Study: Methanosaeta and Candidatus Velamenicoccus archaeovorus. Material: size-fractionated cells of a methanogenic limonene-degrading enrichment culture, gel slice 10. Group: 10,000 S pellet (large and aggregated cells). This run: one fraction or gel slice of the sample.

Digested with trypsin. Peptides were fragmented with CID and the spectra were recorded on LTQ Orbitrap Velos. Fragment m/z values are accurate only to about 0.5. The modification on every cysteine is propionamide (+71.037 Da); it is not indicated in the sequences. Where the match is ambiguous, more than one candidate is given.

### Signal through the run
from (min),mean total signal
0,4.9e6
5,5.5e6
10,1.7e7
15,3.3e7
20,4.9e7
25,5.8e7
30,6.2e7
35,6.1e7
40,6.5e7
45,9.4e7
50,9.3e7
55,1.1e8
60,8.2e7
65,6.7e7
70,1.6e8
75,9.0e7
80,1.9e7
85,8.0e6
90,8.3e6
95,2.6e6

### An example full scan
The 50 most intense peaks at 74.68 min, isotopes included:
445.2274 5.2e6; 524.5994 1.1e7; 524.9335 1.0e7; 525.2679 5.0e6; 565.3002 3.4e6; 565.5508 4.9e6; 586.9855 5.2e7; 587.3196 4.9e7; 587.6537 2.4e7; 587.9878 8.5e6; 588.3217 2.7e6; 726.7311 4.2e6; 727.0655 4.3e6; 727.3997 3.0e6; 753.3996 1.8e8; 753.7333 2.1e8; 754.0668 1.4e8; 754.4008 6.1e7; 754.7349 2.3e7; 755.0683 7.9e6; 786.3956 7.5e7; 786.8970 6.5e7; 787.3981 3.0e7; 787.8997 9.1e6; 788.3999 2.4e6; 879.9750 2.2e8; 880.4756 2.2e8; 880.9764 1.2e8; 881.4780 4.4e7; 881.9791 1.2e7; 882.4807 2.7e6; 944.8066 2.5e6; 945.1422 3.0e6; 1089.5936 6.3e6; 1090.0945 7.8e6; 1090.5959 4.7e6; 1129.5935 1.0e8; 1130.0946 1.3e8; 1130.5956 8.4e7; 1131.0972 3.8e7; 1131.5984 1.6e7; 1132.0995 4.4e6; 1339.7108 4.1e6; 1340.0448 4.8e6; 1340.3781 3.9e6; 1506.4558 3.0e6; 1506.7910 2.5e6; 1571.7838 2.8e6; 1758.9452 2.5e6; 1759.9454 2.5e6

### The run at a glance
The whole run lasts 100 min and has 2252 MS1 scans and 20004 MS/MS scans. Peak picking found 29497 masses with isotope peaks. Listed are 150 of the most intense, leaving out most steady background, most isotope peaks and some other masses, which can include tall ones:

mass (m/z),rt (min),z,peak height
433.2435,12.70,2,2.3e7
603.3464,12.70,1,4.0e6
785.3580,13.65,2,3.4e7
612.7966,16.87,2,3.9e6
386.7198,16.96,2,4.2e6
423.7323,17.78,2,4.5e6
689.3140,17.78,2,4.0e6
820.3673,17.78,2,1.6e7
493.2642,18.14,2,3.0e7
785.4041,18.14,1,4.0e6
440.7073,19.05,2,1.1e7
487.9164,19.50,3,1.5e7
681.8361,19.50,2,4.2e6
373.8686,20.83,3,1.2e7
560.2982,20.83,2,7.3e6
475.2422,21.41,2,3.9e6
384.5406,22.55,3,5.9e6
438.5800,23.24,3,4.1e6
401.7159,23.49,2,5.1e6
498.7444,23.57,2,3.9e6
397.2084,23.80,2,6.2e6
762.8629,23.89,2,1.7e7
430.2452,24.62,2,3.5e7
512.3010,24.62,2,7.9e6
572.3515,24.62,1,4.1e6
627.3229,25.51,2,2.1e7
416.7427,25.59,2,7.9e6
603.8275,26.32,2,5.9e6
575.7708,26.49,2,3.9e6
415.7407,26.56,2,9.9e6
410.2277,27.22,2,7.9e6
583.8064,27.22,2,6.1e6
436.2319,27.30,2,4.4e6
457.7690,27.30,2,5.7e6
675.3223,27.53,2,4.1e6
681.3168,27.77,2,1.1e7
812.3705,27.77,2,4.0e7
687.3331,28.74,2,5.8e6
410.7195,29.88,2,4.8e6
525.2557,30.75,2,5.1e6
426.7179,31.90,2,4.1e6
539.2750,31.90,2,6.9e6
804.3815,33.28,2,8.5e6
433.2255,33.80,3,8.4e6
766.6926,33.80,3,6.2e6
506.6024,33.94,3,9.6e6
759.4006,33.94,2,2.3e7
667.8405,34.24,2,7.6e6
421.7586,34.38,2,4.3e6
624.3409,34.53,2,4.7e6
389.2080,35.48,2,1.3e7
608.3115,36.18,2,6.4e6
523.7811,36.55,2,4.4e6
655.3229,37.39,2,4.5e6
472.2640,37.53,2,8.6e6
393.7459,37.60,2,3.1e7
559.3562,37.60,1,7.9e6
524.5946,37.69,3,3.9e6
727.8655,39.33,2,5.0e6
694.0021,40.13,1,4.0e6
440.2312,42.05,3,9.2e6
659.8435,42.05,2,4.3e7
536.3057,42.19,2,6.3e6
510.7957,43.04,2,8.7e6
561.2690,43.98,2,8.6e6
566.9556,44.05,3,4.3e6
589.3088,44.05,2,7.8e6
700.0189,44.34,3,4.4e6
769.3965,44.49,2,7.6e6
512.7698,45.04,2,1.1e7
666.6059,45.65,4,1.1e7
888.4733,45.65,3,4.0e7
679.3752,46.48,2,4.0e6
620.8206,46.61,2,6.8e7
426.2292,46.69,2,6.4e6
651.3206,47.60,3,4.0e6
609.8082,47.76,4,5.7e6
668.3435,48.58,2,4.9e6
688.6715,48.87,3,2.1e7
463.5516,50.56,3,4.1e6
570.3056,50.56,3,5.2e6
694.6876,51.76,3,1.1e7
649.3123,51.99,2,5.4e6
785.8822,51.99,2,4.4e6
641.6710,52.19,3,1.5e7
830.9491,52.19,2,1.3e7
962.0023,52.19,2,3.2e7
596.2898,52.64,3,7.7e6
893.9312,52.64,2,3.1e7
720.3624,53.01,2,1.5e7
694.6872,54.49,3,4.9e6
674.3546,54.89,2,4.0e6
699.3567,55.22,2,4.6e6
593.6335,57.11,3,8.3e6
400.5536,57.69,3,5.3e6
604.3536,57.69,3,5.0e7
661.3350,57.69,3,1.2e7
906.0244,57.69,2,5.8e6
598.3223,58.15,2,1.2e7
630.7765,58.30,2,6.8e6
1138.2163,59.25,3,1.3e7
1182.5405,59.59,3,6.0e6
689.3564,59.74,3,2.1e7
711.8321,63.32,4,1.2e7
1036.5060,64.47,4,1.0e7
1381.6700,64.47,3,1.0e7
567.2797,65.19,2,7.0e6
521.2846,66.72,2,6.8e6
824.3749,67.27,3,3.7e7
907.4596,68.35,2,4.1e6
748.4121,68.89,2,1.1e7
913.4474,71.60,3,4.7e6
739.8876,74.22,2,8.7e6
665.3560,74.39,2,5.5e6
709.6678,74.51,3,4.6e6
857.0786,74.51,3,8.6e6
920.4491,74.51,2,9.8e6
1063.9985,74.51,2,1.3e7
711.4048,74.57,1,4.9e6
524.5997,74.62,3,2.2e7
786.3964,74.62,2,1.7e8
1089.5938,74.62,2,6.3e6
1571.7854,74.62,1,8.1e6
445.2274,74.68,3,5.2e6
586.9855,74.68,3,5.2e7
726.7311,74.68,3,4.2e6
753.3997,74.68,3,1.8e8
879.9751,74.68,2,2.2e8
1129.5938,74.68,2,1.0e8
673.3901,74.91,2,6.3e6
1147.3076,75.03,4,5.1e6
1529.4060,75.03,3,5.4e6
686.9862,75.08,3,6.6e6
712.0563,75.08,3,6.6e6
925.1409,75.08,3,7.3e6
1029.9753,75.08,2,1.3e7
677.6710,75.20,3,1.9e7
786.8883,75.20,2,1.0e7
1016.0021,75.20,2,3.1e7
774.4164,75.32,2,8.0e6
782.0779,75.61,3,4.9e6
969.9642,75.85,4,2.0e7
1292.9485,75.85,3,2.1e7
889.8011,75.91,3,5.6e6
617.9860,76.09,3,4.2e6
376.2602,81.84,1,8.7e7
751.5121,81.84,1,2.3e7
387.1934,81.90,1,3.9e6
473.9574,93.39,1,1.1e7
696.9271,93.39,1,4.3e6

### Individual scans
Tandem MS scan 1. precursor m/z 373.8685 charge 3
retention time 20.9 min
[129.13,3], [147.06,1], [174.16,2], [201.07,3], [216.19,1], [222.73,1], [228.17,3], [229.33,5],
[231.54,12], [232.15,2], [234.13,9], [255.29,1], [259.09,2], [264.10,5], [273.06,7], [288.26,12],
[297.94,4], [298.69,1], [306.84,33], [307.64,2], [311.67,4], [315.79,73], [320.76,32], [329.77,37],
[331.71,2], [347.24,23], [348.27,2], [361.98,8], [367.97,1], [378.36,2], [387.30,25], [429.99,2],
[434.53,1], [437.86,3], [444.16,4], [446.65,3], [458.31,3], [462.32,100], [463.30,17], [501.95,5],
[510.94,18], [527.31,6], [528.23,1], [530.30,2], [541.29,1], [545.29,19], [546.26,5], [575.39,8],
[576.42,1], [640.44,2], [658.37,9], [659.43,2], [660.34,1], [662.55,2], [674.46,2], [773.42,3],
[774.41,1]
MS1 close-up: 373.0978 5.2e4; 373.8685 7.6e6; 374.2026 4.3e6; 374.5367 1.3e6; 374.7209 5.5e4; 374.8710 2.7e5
Leading candidate: KLDTSIDEAK
Match confidence: high
Ion assignments:
y3+ +EAK 347.24
y4+ +D 462.32
y4++ 231.54
y5+ +I 575.39
y5++ 288.26
y6++ +S 331.71
b4+ 458.31
b5+ +S 545.29
b6+ +I 658.37
b6++ 329.77
b7+ +D 773.42
b7++ 387.30
y1-H2O+ 129.13
y4-H2O+ 444.16
b5-H2O+ 527.31
b6-H2O+ 640.44
b6-H2O++ 320.76
b7-H2O++ 378.36
y4+ 13C 463.30
b5-H2O+ 13C 528.23
b5+ 13C 546.26
y5+ 13C 576.42
b6+ 13C 659.43
b7+ 13C 774.41

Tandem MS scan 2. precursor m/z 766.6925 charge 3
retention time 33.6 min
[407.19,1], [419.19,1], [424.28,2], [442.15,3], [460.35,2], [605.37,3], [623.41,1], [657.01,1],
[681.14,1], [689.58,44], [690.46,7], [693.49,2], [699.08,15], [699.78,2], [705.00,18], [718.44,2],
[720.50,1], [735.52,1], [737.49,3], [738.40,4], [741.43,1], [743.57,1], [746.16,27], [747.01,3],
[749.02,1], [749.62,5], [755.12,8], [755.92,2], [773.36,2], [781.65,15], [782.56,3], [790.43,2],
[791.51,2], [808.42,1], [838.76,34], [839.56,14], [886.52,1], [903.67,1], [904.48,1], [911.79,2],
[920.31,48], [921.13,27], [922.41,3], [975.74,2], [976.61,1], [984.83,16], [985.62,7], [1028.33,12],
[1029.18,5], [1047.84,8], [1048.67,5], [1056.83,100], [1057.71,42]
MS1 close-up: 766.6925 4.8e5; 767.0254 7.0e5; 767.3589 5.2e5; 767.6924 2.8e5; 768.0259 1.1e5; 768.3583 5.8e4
Leading candidate: SVGSEYNALPNAEEKQNYER
Match confidence: fairly high
Ion assignments:
y11++ 689.58
y12++ +L 746.16
y13++ +A 781.65
y14++ +N 838.76
y15++ +Y 920.31
y16++ +E 984.83
y17++ +S 1028.33
y18++ +G 1056.83
y18+++ 705.00
b5-H2O+ 442.15
b6-H2O+ 605.37
y18-H2O+++ or y18-NH3+++ 699.08

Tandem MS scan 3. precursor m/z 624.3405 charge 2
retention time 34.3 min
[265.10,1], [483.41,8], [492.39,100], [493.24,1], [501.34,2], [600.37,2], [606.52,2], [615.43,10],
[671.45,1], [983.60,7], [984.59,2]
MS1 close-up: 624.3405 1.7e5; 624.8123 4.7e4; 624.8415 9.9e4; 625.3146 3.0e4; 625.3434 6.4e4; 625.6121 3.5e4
Leading candidate: YTPGGTAVVNLR
Match confidence: fairly high
Ion assignments:
y4+ 501.34
y5+ +V 600.37
y6+ +A 671.45
y10+ 983.60
y10++ 492.39
b2+ +YT 265.10
parent-H2O++ 615.43
y10+ 13C 984.59

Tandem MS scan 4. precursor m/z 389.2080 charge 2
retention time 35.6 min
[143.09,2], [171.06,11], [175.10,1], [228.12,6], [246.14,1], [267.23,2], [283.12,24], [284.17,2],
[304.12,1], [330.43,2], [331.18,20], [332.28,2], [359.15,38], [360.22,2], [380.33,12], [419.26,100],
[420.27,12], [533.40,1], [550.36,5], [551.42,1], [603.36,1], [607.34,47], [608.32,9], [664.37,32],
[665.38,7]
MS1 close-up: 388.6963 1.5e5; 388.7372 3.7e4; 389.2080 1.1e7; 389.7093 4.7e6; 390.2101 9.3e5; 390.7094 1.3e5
Leading candidate: LGGMPFR
Match confidence: high
Ion assignments:
y1+ +R 175.10
y3+ +PF 419.26
y4+ +M 550.36
y5+ +G 607.34
y6+ +G 664.37
b2+ +LG 171.06
b3+ +G 228.12
b4+ +M 359.15
b6+ +PF 603.36
a4+ 331.18
parent-H2O++ 380.33
b4+ 13C 360.22
y3+ 13C 420.27
y4+ 13C 551.42
y5+ 13C 608.32
y6+ 13C 665.38

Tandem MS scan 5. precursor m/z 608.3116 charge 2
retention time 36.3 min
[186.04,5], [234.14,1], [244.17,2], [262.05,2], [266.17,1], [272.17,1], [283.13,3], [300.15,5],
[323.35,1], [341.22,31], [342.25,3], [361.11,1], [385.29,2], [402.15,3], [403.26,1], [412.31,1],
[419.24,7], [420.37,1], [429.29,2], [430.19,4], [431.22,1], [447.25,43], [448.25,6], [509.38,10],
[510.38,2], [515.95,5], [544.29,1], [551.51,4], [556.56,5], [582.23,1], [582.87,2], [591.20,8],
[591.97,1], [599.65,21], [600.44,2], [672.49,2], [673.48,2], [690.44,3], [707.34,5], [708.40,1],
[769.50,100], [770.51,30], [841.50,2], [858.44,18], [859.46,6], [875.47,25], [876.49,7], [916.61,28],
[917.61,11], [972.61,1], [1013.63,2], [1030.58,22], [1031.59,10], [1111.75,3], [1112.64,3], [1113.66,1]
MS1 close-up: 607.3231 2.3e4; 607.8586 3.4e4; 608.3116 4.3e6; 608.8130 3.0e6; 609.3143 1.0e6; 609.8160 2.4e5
Leading candidate: NANFPYPAPPK
Match confidence: high
Ion assignments:
y2+ +PK 244.17
y3+ +P 341.22
y4+ +A 412.31
y5+ +P 509.38
y7+ +PY 769.50
y8+ +F 916.61
y9+ +N 1030.58
y9++ 515.95
y10++ +A 551.51
b2+ +NA 186.04
b3+ +N 300.15
b4+ +F 447.25
b5+ +P 544.29
b6+ +Y 707.34
b8+ +PA 875.47
b3-NH3+ 283.13
b4-NH3+ 430.19
b6-NH3+ 690.44
b8-NH3+ 858.44
a4+ 419.24
parent-H2O++ 599.65
b4-NH3+ 13C 431.22
b4+ 13C 448.25
y5+ 13C 510.38
b6+ 13C 708.40
y7+ 13C 770.51
b8-NH3+ 13C 859.46
b8+ 13C 876.49
y8+ 13C 917.61
y9+ 13C 1031.59

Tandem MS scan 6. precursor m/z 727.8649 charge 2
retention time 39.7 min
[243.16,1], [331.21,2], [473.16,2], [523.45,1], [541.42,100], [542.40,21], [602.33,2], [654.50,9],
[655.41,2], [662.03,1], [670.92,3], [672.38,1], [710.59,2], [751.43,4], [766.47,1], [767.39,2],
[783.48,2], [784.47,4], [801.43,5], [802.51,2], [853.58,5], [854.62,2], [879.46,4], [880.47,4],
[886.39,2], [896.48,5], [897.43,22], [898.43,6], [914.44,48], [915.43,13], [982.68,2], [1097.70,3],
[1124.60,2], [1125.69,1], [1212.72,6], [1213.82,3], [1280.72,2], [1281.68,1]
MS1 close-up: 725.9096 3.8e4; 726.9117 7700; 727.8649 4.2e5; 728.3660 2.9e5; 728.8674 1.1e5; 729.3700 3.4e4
Leading candidate: NQDDEQAIPLGVR
Match confidence: high
Ion assignments:
y3+ +GVR 331.21
y5+ +PL 541.42
y6+ +I 654.50
y8+ +QA 853.58
y9+ +E 982.68
y10+ +D 1097.70
y11+ +D 1212.72
y12++ +Q 670.92
b2+ +NQ 243.16
b5+ +DDE 602.33
b7+ +QA 801.43
b8+ +I 914.44
b10+ +PL 1124.60
b12+ +GV 1280.72
y5-H2O+ 523.45
b7-H2O+ 783.48
b7-NH3+ 784.47
b8-H2O+ 896.48
b8-NH3+ 897.43
y5+ 13C 542.40
y6+ 13C 655.41
b7+ 13C 802.51
y8+ 13C 854.62
b8-NH3+ 13C 898.43
b8+ 13C 915.43
b10+ 13C 1125.69
y11+ 13C 1213.82
b12+ 13C 1281.68

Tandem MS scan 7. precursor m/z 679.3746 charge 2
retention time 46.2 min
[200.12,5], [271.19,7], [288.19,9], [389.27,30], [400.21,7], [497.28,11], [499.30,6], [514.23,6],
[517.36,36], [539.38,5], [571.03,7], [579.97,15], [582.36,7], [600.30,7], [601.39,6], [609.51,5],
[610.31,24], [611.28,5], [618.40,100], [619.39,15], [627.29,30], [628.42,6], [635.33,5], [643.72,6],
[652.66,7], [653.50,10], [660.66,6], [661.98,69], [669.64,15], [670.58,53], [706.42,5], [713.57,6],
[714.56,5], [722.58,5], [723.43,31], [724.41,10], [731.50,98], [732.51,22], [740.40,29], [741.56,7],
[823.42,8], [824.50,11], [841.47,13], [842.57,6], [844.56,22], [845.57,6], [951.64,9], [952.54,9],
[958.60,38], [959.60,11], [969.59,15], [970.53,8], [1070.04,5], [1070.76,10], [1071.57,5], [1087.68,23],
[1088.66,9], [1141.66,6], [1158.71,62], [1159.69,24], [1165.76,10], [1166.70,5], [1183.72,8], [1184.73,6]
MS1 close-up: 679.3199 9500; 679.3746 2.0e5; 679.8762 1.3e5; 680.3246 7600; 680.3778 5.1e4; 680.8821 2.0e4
Leading candidate: AQAENLLTQTLR
Match confidence: high
Ion assignments:
y2+ +LR 288.19
y3+ +T 389.27
y4+ +Q 517.36
y5+ +T 618.40
y6+ +L 731.50
y7+ +L 844.56
y8+ +N 958.60
y9+ +E 1087.68
y10+ +A 1158.71
y10++ 579.97
b2+ +AQ 200.12
b4+ +AE 400.21
b5+ +N 514.23
b6+ +L 627.29
b7+ +L 740.40
b8+ +T 841.47
b9+ +Q 969.59
b11+ +TL 1183.72
y4-H2O+ 499.30
y5-H2O+ 600.30
y6-H2O+ 713.57
y10-NH3+ 1141.66
b5-NH3+ 497.28
b6-NH3+ 610.31
b7-NH3+ 723.43
b8-H2O+ 823.42
b8-NH3+ 824.50
b11-H2O+ 1165.76
parent-H2O++ 670.58
b6-NH3+ 13C 611.28
y5+ 13C 619.39
b6+ 13C 628.42
b7-NH3+ 13C 724.41
y6+ 13C 732.51
b7+ 13C 741.56
b8+ 13C 842.57
y7+ 13C 845.57
y8+ 13C 959.60
b9+ 13C 970.53
y9+ 13C 1088.66
y10+ 13C 1159.69
b11+ 13C 1184.73

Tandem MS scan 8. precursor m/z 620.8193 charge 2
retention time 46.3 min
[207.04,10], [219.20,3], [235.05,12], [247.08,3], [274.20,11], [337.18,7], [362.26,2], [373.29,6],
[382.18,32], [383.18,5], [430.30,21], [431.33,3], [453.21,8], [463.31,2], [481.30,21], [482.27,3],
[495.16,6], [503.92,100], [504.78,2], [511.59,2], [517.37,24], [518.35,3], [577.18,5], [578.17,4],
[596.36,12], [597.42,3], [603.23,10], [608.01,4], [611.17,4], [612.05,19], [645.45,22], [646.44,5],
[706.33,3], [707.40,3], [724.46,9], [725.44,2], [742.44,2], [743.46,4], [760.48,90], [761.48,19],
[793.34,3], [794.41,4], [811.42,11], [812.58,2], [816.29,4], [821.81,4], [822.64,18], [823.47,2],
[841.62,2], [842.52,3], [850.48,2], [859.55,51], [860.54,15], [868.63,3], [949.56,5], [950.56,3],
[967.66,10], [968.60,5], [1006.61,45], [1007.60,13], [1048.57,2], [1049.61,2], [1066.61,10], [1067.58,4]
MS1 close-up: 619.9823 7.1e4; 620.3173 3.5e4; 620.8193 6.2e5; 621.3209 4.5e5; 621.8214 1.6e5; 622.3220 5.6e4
Leading candidate: SFFVDQSGVVR
Match confidence: high
Ion assignments:
y2+ +VR 274.20
y3+ +V 373.29
y4+ +G 430.30
y5+ +S 517.37
y6+ +Q 645.45
y7+ +D 760.48
y8+ +V 859.55
y9+ +F 1006.61
y9++ 503.92
b2+ +SF 235.05
b3+ +F 382.18
b4+ +V 481.30
b5+ +D 596.36
b6+ +Q 724.46
b7+ +S 811.42
b9+ +GV 967.66
b10+ +V 1066.61
y7-H2O+ 742.44
y7-NH3+ 743.46
y8-H2O+ 841.62
y8-NH3+ 842.52
b4-H2O+ 463.31
b6-H2O+ 706.33
b6-NH3+ 707.40
b7-H2O+ 793.34
b7-NH3+ 794.41
b8-H2O+ 850.48
b9-H2O+ 949.56
b10-H2O+ 1048.57
a2+ 207.04
parent-H2O++ 612.05
b3+ 13C 383.18
y4+ 13C 431.33
b4+ 13C 482.27
y5+ 13C 518.35
b5+ 13C 597.42
y6+ 13C 646.44
b6+ 13C 725.44
y7+ 13C 761.48
b7+ 13C 812.58
y8+ 13C 860.54
b9+ 13C 968.60
y9+ 13C 1007.60
b10+ 13C 1067.58

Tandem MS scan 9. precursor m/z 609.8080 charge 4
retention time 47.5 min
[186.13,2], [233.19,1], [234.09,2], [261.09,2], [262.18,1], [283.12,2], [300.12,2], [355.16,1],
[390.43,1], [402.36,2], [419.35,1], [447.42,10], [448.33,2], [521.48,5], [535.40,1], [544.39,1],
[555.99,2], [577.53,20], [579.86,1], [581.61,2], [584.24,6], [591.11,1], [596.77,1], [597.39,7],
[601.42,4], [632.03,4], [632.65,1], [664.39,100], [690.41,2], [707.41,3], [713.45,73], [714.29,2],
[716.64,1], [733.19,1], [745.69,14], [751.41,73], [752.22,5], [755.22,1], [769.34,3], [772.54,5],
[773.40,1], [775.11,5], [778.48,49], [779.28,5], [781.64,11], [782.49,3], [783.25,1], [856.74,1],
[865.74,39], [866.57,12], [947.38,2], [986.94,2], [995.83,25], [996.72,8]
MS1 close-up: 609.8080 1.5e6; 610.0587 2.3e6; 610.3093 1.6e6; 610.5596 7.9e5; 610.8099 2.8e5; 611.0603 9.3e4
Relative to scan 5, this peptide measures about 1220.59 Da heavier. Shared peaks include scan 5's b2+, b4+ and b6+.
Leading candidate: NANFPYPAPPKETDDYDKIIK
Match confidence: high
Ion assignments:
y13++ 781.64
y13+++ 521.48
y15++ +PA 865.74
y15+++ 577.53
y16++ +Y 947.38
y16+++ 632.03
y17++ +P 995.83
y18+++ +F 713.45
y19+++ +N 751.41
y20+++ +A 775.11
b2+ +NA 186.13
b4+ +NF 447.42
b6+ +PY 707.41
b4+ 13C 448.33

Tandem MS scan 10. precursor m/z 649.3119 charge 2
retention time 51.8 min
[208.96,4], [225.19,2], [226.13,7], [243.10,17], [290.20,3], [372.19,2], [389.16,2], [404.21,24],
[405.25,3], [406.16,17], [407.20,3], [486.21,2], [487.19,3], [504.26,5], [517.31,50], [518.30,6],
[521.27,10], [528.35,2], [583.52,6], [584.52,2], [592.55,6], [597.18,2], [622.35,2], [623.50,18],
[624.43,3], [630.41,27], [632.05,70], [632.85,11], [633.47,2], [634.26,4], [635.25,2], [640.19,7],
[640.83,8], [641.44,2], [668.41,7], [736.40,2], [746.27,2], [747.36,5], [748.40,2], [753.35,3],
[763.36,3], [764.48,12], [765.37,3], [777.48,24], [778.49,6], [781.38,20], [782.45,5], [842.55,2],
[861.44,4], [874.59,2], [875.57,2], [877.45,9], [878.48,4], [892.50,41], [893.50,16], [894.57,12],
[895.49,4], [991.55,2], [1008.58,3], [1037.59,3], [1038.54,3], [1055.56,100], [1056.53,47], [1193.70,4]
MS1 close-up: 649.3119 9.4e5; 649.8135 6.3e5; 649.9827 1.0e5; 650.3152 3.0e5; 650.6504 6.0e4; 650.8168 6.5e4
Leading candidate: NQYDFILNDR
Match confidence: high
Ion assignments:
y2+ +DR 290.20
y3+ +N 404.21
y4+ +L 517.31
y5+ +I 630.41
y6+ +F 777.48
y7+ +D 892.50
y8+ +Y 1055.56
y9++ +Q 592.55
b2+ +NQ 243.10
b3+ +Y 406.16
b4+ +D 521.27
b5+ +F 668.41
b6+ +I 781.38
b8+ +LN 1008.58
y8-H2O+ 1037.59
y8-NH3+ 1038.54
b2-NH3+ 226.13
b3-NH3+ 389.16
b4-NH3+ 504.26
b6-H2O+ 763.36
b6-NH3+ 764.48
b7-NH3+ 877.45
b8-NH3+ 991.55
a6+ 753.35
y3+ 13C 405.25
b3+ 13C 407.20
y4+ 13C 518.30
b6-NH3+ 13C 765.37
y6+ 13C 778.49
b6+ 13C 782.45
b7-NH3+ 13C 878.48
y7+ 13C 893.50
y8+ 13C 1056.53

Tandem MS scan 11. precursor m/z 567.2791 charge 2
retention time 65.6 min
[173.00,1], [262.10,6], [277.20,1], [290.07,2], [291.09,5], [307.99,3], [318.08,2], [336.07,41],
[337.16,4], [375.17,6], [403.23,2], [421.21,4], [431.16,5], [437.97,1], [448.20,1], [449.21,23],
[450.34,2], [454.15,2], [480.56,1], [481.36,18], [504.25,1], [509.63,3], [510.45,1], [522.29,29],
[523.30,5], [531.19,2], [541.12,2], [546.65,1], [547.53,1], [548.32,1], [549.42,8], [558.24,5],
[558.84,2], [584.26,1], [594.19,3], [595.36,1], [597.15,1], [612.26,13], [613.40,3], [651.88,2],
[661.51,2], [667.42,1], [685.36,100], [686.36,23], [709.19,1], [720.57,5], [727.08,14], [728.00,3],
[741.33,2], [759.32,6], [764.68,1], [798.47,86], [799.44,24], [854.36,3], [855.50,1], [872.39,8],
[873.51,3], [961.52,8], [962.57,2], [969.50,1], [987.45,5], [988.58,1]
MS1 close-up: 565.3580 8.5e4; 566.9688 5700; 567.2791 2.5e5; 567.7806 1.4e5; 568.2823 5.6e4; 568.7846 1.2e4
Leading candidate: DGYLYFLDK
Match confidence: high
Ion assignments:
y2+ +DK 262.10
y3+ +L 375.17
y4+ +F 522.29
y5+ +Y 685.36
y6+ +L 798.47
y7+ +Y 961.52
y7++ 481.36
b3+ +DGY 336.07
b4+ +L 449.21
b5+ +Y 612.26
b6+ +F 759.32
b7+ +L 872.39
b8+ +D 987.45
b4-H2O+ 431.16
b5-H2O+ 594.19
b6-H2O+ 741.33
b7-H2O+ 854.36
a4+ 421.21
parent-H2O++ 558.24
b4+ 13C 450.34
y4+ 13C 523.30
b5-H2O+ 13C 595.36
b5+ 13C 613.40
y5+ 13C 686.36
y6+ 13C 799.44
b7-H2O+ 13C 855.50
b7+ 13C 873.51
y7+ 13C 962.57
b8+ 13C 988.58

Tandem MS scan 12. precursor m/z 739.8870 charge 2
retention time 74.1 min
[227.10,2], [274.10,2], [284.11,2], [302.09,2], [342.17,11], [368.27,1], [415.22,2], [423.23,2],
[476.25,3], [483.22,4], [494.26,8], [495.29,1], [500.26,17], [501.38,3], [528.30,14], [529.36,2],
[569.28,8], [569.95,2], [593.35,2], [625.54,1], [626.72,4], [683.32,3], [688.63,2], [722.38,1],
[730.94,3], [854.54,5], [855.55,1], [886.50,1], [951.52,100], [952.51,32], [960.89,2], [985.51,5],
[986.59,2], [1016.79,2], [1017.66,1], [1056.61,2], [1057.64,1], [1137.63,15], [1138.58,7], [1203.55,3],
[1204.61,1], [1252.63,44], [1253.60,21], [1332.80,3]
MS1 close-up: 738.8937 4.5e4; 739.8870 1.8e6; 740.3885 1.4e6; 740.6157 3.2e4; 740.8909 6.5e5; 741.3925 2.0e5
Leading candidate: LIDWPNFVAFEK
Match confidence: high
Ion assignments:
y3+ +FEK 423.23
y4+ +A 494.26
y5+ +V 593.35
y7+ +NF 854.54
y8+ +P 951.52
y9+ +W 1137.63
y9++ 569.28
y10+ +D 1252.63
y10++ 626.72
y11++ +I 683.32
b2+ +LI 227.10
b3+ +D 342.17
b4+ +W 528.30
b7+ +PNF 886.50
b8+ +V 985.51
b9+ +A 1056.61
b10+ +F 1203.55
b11+ +E 1332.80
a4+ 500.26
parent-H2O++ 730.94
y4+ 13C 495.29
b4+ 13C 529.36
y7+ 13C 855.55
y8+ 13C 952.51
b8+ 13C 986.59
b9+ 13C 1057.64
y9+ 13C 1138.58
b10+ 13C 1204.61
y10+ 13C 1253.60

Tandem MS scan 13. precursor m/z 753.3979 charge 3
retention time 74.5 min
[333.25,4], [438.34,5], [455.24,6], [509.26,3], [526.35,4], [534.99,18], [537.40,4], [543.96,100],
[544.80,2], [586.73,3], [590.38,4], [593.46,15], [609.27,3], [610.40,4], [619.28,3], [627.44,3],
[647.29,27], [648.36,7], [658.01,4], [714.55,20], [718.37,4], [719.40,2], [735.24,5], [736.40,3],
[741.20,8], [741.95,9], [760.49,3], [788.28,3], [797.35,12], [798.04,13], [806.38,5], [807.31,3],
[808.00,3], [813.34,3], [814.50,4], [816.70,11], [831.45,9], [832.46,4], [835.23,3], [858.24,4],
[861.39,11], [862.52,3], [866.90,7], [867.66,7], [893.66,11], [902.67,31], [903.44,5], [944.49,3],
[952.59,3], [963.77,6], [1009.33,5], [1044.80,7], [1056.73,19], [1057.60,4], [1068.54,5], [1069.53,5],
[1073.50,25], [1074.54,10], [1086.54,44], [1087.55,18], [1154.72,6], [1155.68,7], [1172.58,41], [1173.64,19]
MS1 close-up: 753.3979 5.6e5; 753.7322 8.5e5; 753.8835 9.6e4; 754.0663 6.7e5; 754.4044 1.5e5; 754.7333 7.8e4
Leading candidate: GIANVATGFLEVPQTIGQEWK
Match confidence: high
Ion assignments:
y2+ +WK 333.25
y4+ +QE 590.38
y5+ +G 647.29
y6+ +I 760.49
y7+ +T 861.39
y9+ +PQ 1086.54
y9++ 543.96
y10++ +V 593.46
y11++ +E 658.01
y12++ +L 714.55
y14++ +GF 816.70
y15++ +T 866.90
y16++ +A 902.67
b5+ 455.24
b6+ +A 526.35
b7+ +T 627.44
b9+ +GF 831.45
b10+ +L 944.49
b11+ +E 1073.50
b11++ 537.40
b12+ +V 1172.58
b16++ 806.38
b20++ 1056.73
y9-H2O+ 1068.54
y16-H2O++ 893.66
b6-NH3+ 509.26
b7-H2O+ 609.27
b16-H2O++ 797.35
y5+ 13C 648.36
b9+ 13C 832.46
y7+ 13C 862.52
b11+ 13C 1074.54
y9+ 13C 1087.55
b12+ 13C 1173.64

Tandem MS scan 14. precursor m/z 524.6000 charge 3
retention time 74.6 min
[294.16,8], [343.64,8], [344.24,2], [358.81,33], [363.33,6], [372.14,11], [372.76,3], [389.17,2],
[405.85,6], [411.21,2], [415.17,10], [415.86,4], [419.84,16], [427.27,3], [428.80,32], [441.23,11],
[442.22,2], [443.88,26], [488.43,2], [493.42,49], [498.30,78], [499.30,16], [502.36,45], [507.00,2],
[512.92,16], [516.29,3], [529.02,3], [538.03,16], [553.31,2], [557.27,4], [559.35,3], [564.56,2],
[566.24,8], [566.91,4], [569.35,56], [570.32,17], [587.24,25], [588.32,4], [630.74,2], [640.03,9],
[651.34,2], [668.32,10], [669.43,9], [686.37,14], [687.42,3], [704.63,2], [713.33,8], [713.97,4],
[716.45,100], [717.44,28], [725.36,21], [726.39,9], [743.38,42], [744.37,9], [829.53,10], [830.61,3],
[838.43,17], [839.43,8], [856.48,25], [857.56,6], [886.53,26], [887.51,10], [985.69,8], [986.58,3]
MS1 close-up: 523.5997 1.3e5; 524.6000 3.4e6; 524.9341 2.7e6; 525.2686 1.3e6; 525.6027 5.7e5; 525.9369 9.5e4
Leading candidate: ESNNAAVGIFAGFFK
Match confidence: high
Ion assignments:
y3+ +FFK 441.23
y4+ +G 498.30
y5+ +A 569.35
y6+ +F 716.45
y6++ 358.81
y7+ +I 829.53
y7++ 415.17
y8+ +G 886.53
y8++ 443.88
y9+ +V 985.69
y9++ 493.42
b5+ 516.29
b6+ +A 587.24
b7+ +V 686.37
b7++ 343.64
b8+ +G 743.38
b8++ 372.14
b9+ +I 856.48
b9++ 428.80
b10++ +F 502.36
b11++ +A 538.03
b12++ +G 566.24
b13++ +F 640.03
b4-H2O+ 427.27
b7-H2O+ 668.32
b8-H2O+ 725.36
b8-H2O++ 363.33
b9-H2O+ 838.43
b9-H2O++ 419.84
b12-H2O++ 557.27
y3+ 13C 442.22
y4+ 13C 499.30
y5+ 13C 570.32
b6+ 13C 588.32
b7+ 13C 687.42
y6+ 13C 717.44
b8-H2O+ 13C 726.39
b8+ 13C 744.37
y7+ 13C 830.61
b9+ 13C 857.56
y8+ 13C 887.51
y9+ 13C 986.58

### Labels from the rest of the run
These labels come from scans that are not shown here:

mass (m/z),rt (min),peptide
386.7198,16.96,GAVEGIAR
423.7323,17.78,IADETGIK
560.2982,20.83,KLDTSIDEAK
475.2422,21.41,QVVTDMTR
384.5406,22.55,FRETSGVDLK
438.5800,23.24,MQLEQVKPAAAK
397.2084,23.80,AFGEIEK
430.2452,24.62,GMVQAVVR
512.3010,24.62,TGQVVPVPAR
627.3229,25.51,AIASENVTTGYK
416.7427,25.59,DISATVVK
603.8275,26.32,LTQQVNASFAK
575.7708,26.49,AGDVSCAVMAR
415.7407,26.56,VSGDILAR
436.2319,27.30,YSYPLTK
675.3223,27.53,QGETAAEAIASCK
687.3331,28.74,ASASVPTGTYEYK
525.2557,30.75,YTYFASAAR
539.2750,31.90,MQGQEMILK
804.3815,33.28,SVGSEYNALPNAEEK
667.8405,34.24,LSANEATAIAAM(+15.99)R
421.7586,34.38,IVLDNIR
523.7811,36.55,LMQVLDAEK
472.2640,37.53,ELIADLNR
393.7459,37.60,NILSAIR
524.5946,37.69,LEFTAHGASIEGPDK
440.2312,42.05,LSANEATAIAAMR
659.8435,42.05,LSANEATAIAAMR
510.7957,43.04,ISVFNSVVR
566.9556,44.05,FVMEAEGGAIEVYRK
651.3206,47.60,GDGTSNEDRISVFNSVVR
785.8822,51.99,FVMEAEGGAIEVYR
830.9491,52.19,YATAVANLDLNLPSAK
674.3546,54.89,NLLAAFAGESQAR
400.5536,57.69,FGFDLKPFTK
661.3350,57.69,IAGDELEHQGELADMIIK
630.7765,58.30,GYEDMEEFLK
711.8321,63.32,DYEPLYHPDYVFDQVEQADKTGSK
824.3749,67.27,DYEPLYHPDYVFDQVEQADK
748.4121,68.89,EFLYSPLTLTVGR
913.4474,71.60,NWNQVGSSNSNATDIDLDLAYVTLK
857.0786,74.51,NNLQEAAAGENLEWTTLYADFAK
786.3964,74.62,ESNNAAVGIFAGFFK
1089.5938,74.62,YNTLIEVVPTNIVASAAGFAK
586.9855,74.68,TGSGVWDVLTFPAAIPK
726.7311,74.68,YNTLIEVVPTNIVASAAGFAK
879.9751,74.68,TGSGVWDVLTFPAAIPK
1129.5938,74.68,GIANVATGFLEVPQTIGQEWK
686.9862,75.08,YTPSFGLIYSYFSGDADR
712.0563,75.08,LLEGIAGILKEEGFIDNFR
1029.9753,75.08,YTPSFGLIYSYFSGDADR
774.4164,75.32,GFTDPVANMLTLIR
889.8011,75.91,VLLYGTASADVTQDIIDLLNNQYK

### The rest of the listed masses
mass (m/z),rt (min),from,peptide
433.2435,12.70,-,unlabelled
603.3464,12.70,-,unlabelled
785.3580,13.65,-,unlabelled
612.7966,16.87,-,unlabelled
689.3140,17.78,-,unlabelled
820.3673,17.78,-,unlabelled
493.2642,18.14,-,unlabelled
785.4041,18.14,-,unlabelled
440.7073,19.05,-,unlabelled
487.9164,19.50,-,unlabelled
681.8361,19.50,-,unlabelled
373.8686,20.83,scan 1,KLDTSIDEAK
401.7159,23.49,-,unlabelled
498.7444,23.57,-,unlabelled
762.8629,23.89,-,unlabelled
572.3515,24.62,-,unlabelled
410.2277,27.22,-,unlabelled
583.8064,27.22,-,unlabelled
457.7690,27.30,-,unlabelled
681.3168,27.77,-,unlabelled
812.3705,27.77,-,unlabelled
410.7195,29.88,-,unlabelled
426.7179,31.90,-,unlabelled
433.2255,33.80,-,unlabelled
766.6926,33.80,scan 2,SVGSEYNALPNAEEKQNYER
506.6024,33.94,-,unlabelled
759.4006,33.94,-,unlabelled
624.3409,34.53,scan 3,YTPGGTAVVNLR
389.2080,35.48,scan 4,LGGMPFR
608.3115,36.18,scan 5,NANFPYPAPPK
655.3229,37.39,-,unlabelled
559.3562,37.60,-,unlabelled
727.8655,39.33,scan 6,NQDDEQAIPLGVR
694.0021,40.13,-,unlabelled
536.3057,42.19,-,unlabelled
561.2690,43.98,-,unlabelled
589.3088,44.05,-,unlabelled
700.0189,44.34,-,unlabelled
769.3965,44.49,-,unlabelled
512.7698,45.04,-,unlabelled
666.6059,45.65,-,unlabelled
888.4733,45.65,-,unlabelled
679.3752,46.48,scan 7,AQAENLLTQTLR
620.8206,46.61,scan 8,SFFVDQSGVVR
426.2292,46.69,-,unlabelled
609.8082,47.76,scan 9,NANFPYPAPPKETDDYDKIIK
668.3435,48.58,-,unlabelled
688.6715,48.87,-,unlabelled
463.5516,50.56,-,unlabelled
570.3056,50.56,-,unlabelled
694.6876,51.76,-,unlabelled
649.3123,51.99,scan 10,NQYDFILNDR
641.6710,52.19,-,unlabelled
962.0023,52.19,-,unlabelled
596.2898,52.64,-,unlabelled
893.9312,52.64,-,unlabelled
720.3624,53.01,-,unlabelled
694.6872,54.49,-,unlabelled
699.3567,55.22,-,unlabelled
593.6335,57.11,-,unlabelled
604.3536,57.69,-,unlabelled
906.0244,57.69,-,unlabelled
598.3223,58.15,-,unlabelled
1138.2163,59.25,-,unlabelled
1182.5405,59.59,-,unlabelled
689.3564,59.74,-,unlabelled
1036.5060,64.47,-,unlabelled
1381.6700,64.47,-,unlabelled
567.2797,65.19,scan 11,DGYLYFLDK
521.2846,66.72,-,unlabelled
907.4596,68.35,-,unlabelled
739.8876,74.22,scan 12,LIDWPNFVAFEK
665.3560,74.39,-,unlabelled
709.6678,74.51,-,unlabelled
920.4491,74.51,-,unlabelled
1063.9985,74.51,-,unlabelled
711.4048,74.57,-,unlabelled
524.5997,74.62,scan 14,ESNNAAVGIFAGFFK
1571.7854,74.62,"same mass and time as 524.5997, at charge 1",ESNNAAVGIFAGFFK
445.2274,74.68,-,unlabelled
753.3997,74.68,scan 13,GIANVATGFLEVPQTIGQEWK
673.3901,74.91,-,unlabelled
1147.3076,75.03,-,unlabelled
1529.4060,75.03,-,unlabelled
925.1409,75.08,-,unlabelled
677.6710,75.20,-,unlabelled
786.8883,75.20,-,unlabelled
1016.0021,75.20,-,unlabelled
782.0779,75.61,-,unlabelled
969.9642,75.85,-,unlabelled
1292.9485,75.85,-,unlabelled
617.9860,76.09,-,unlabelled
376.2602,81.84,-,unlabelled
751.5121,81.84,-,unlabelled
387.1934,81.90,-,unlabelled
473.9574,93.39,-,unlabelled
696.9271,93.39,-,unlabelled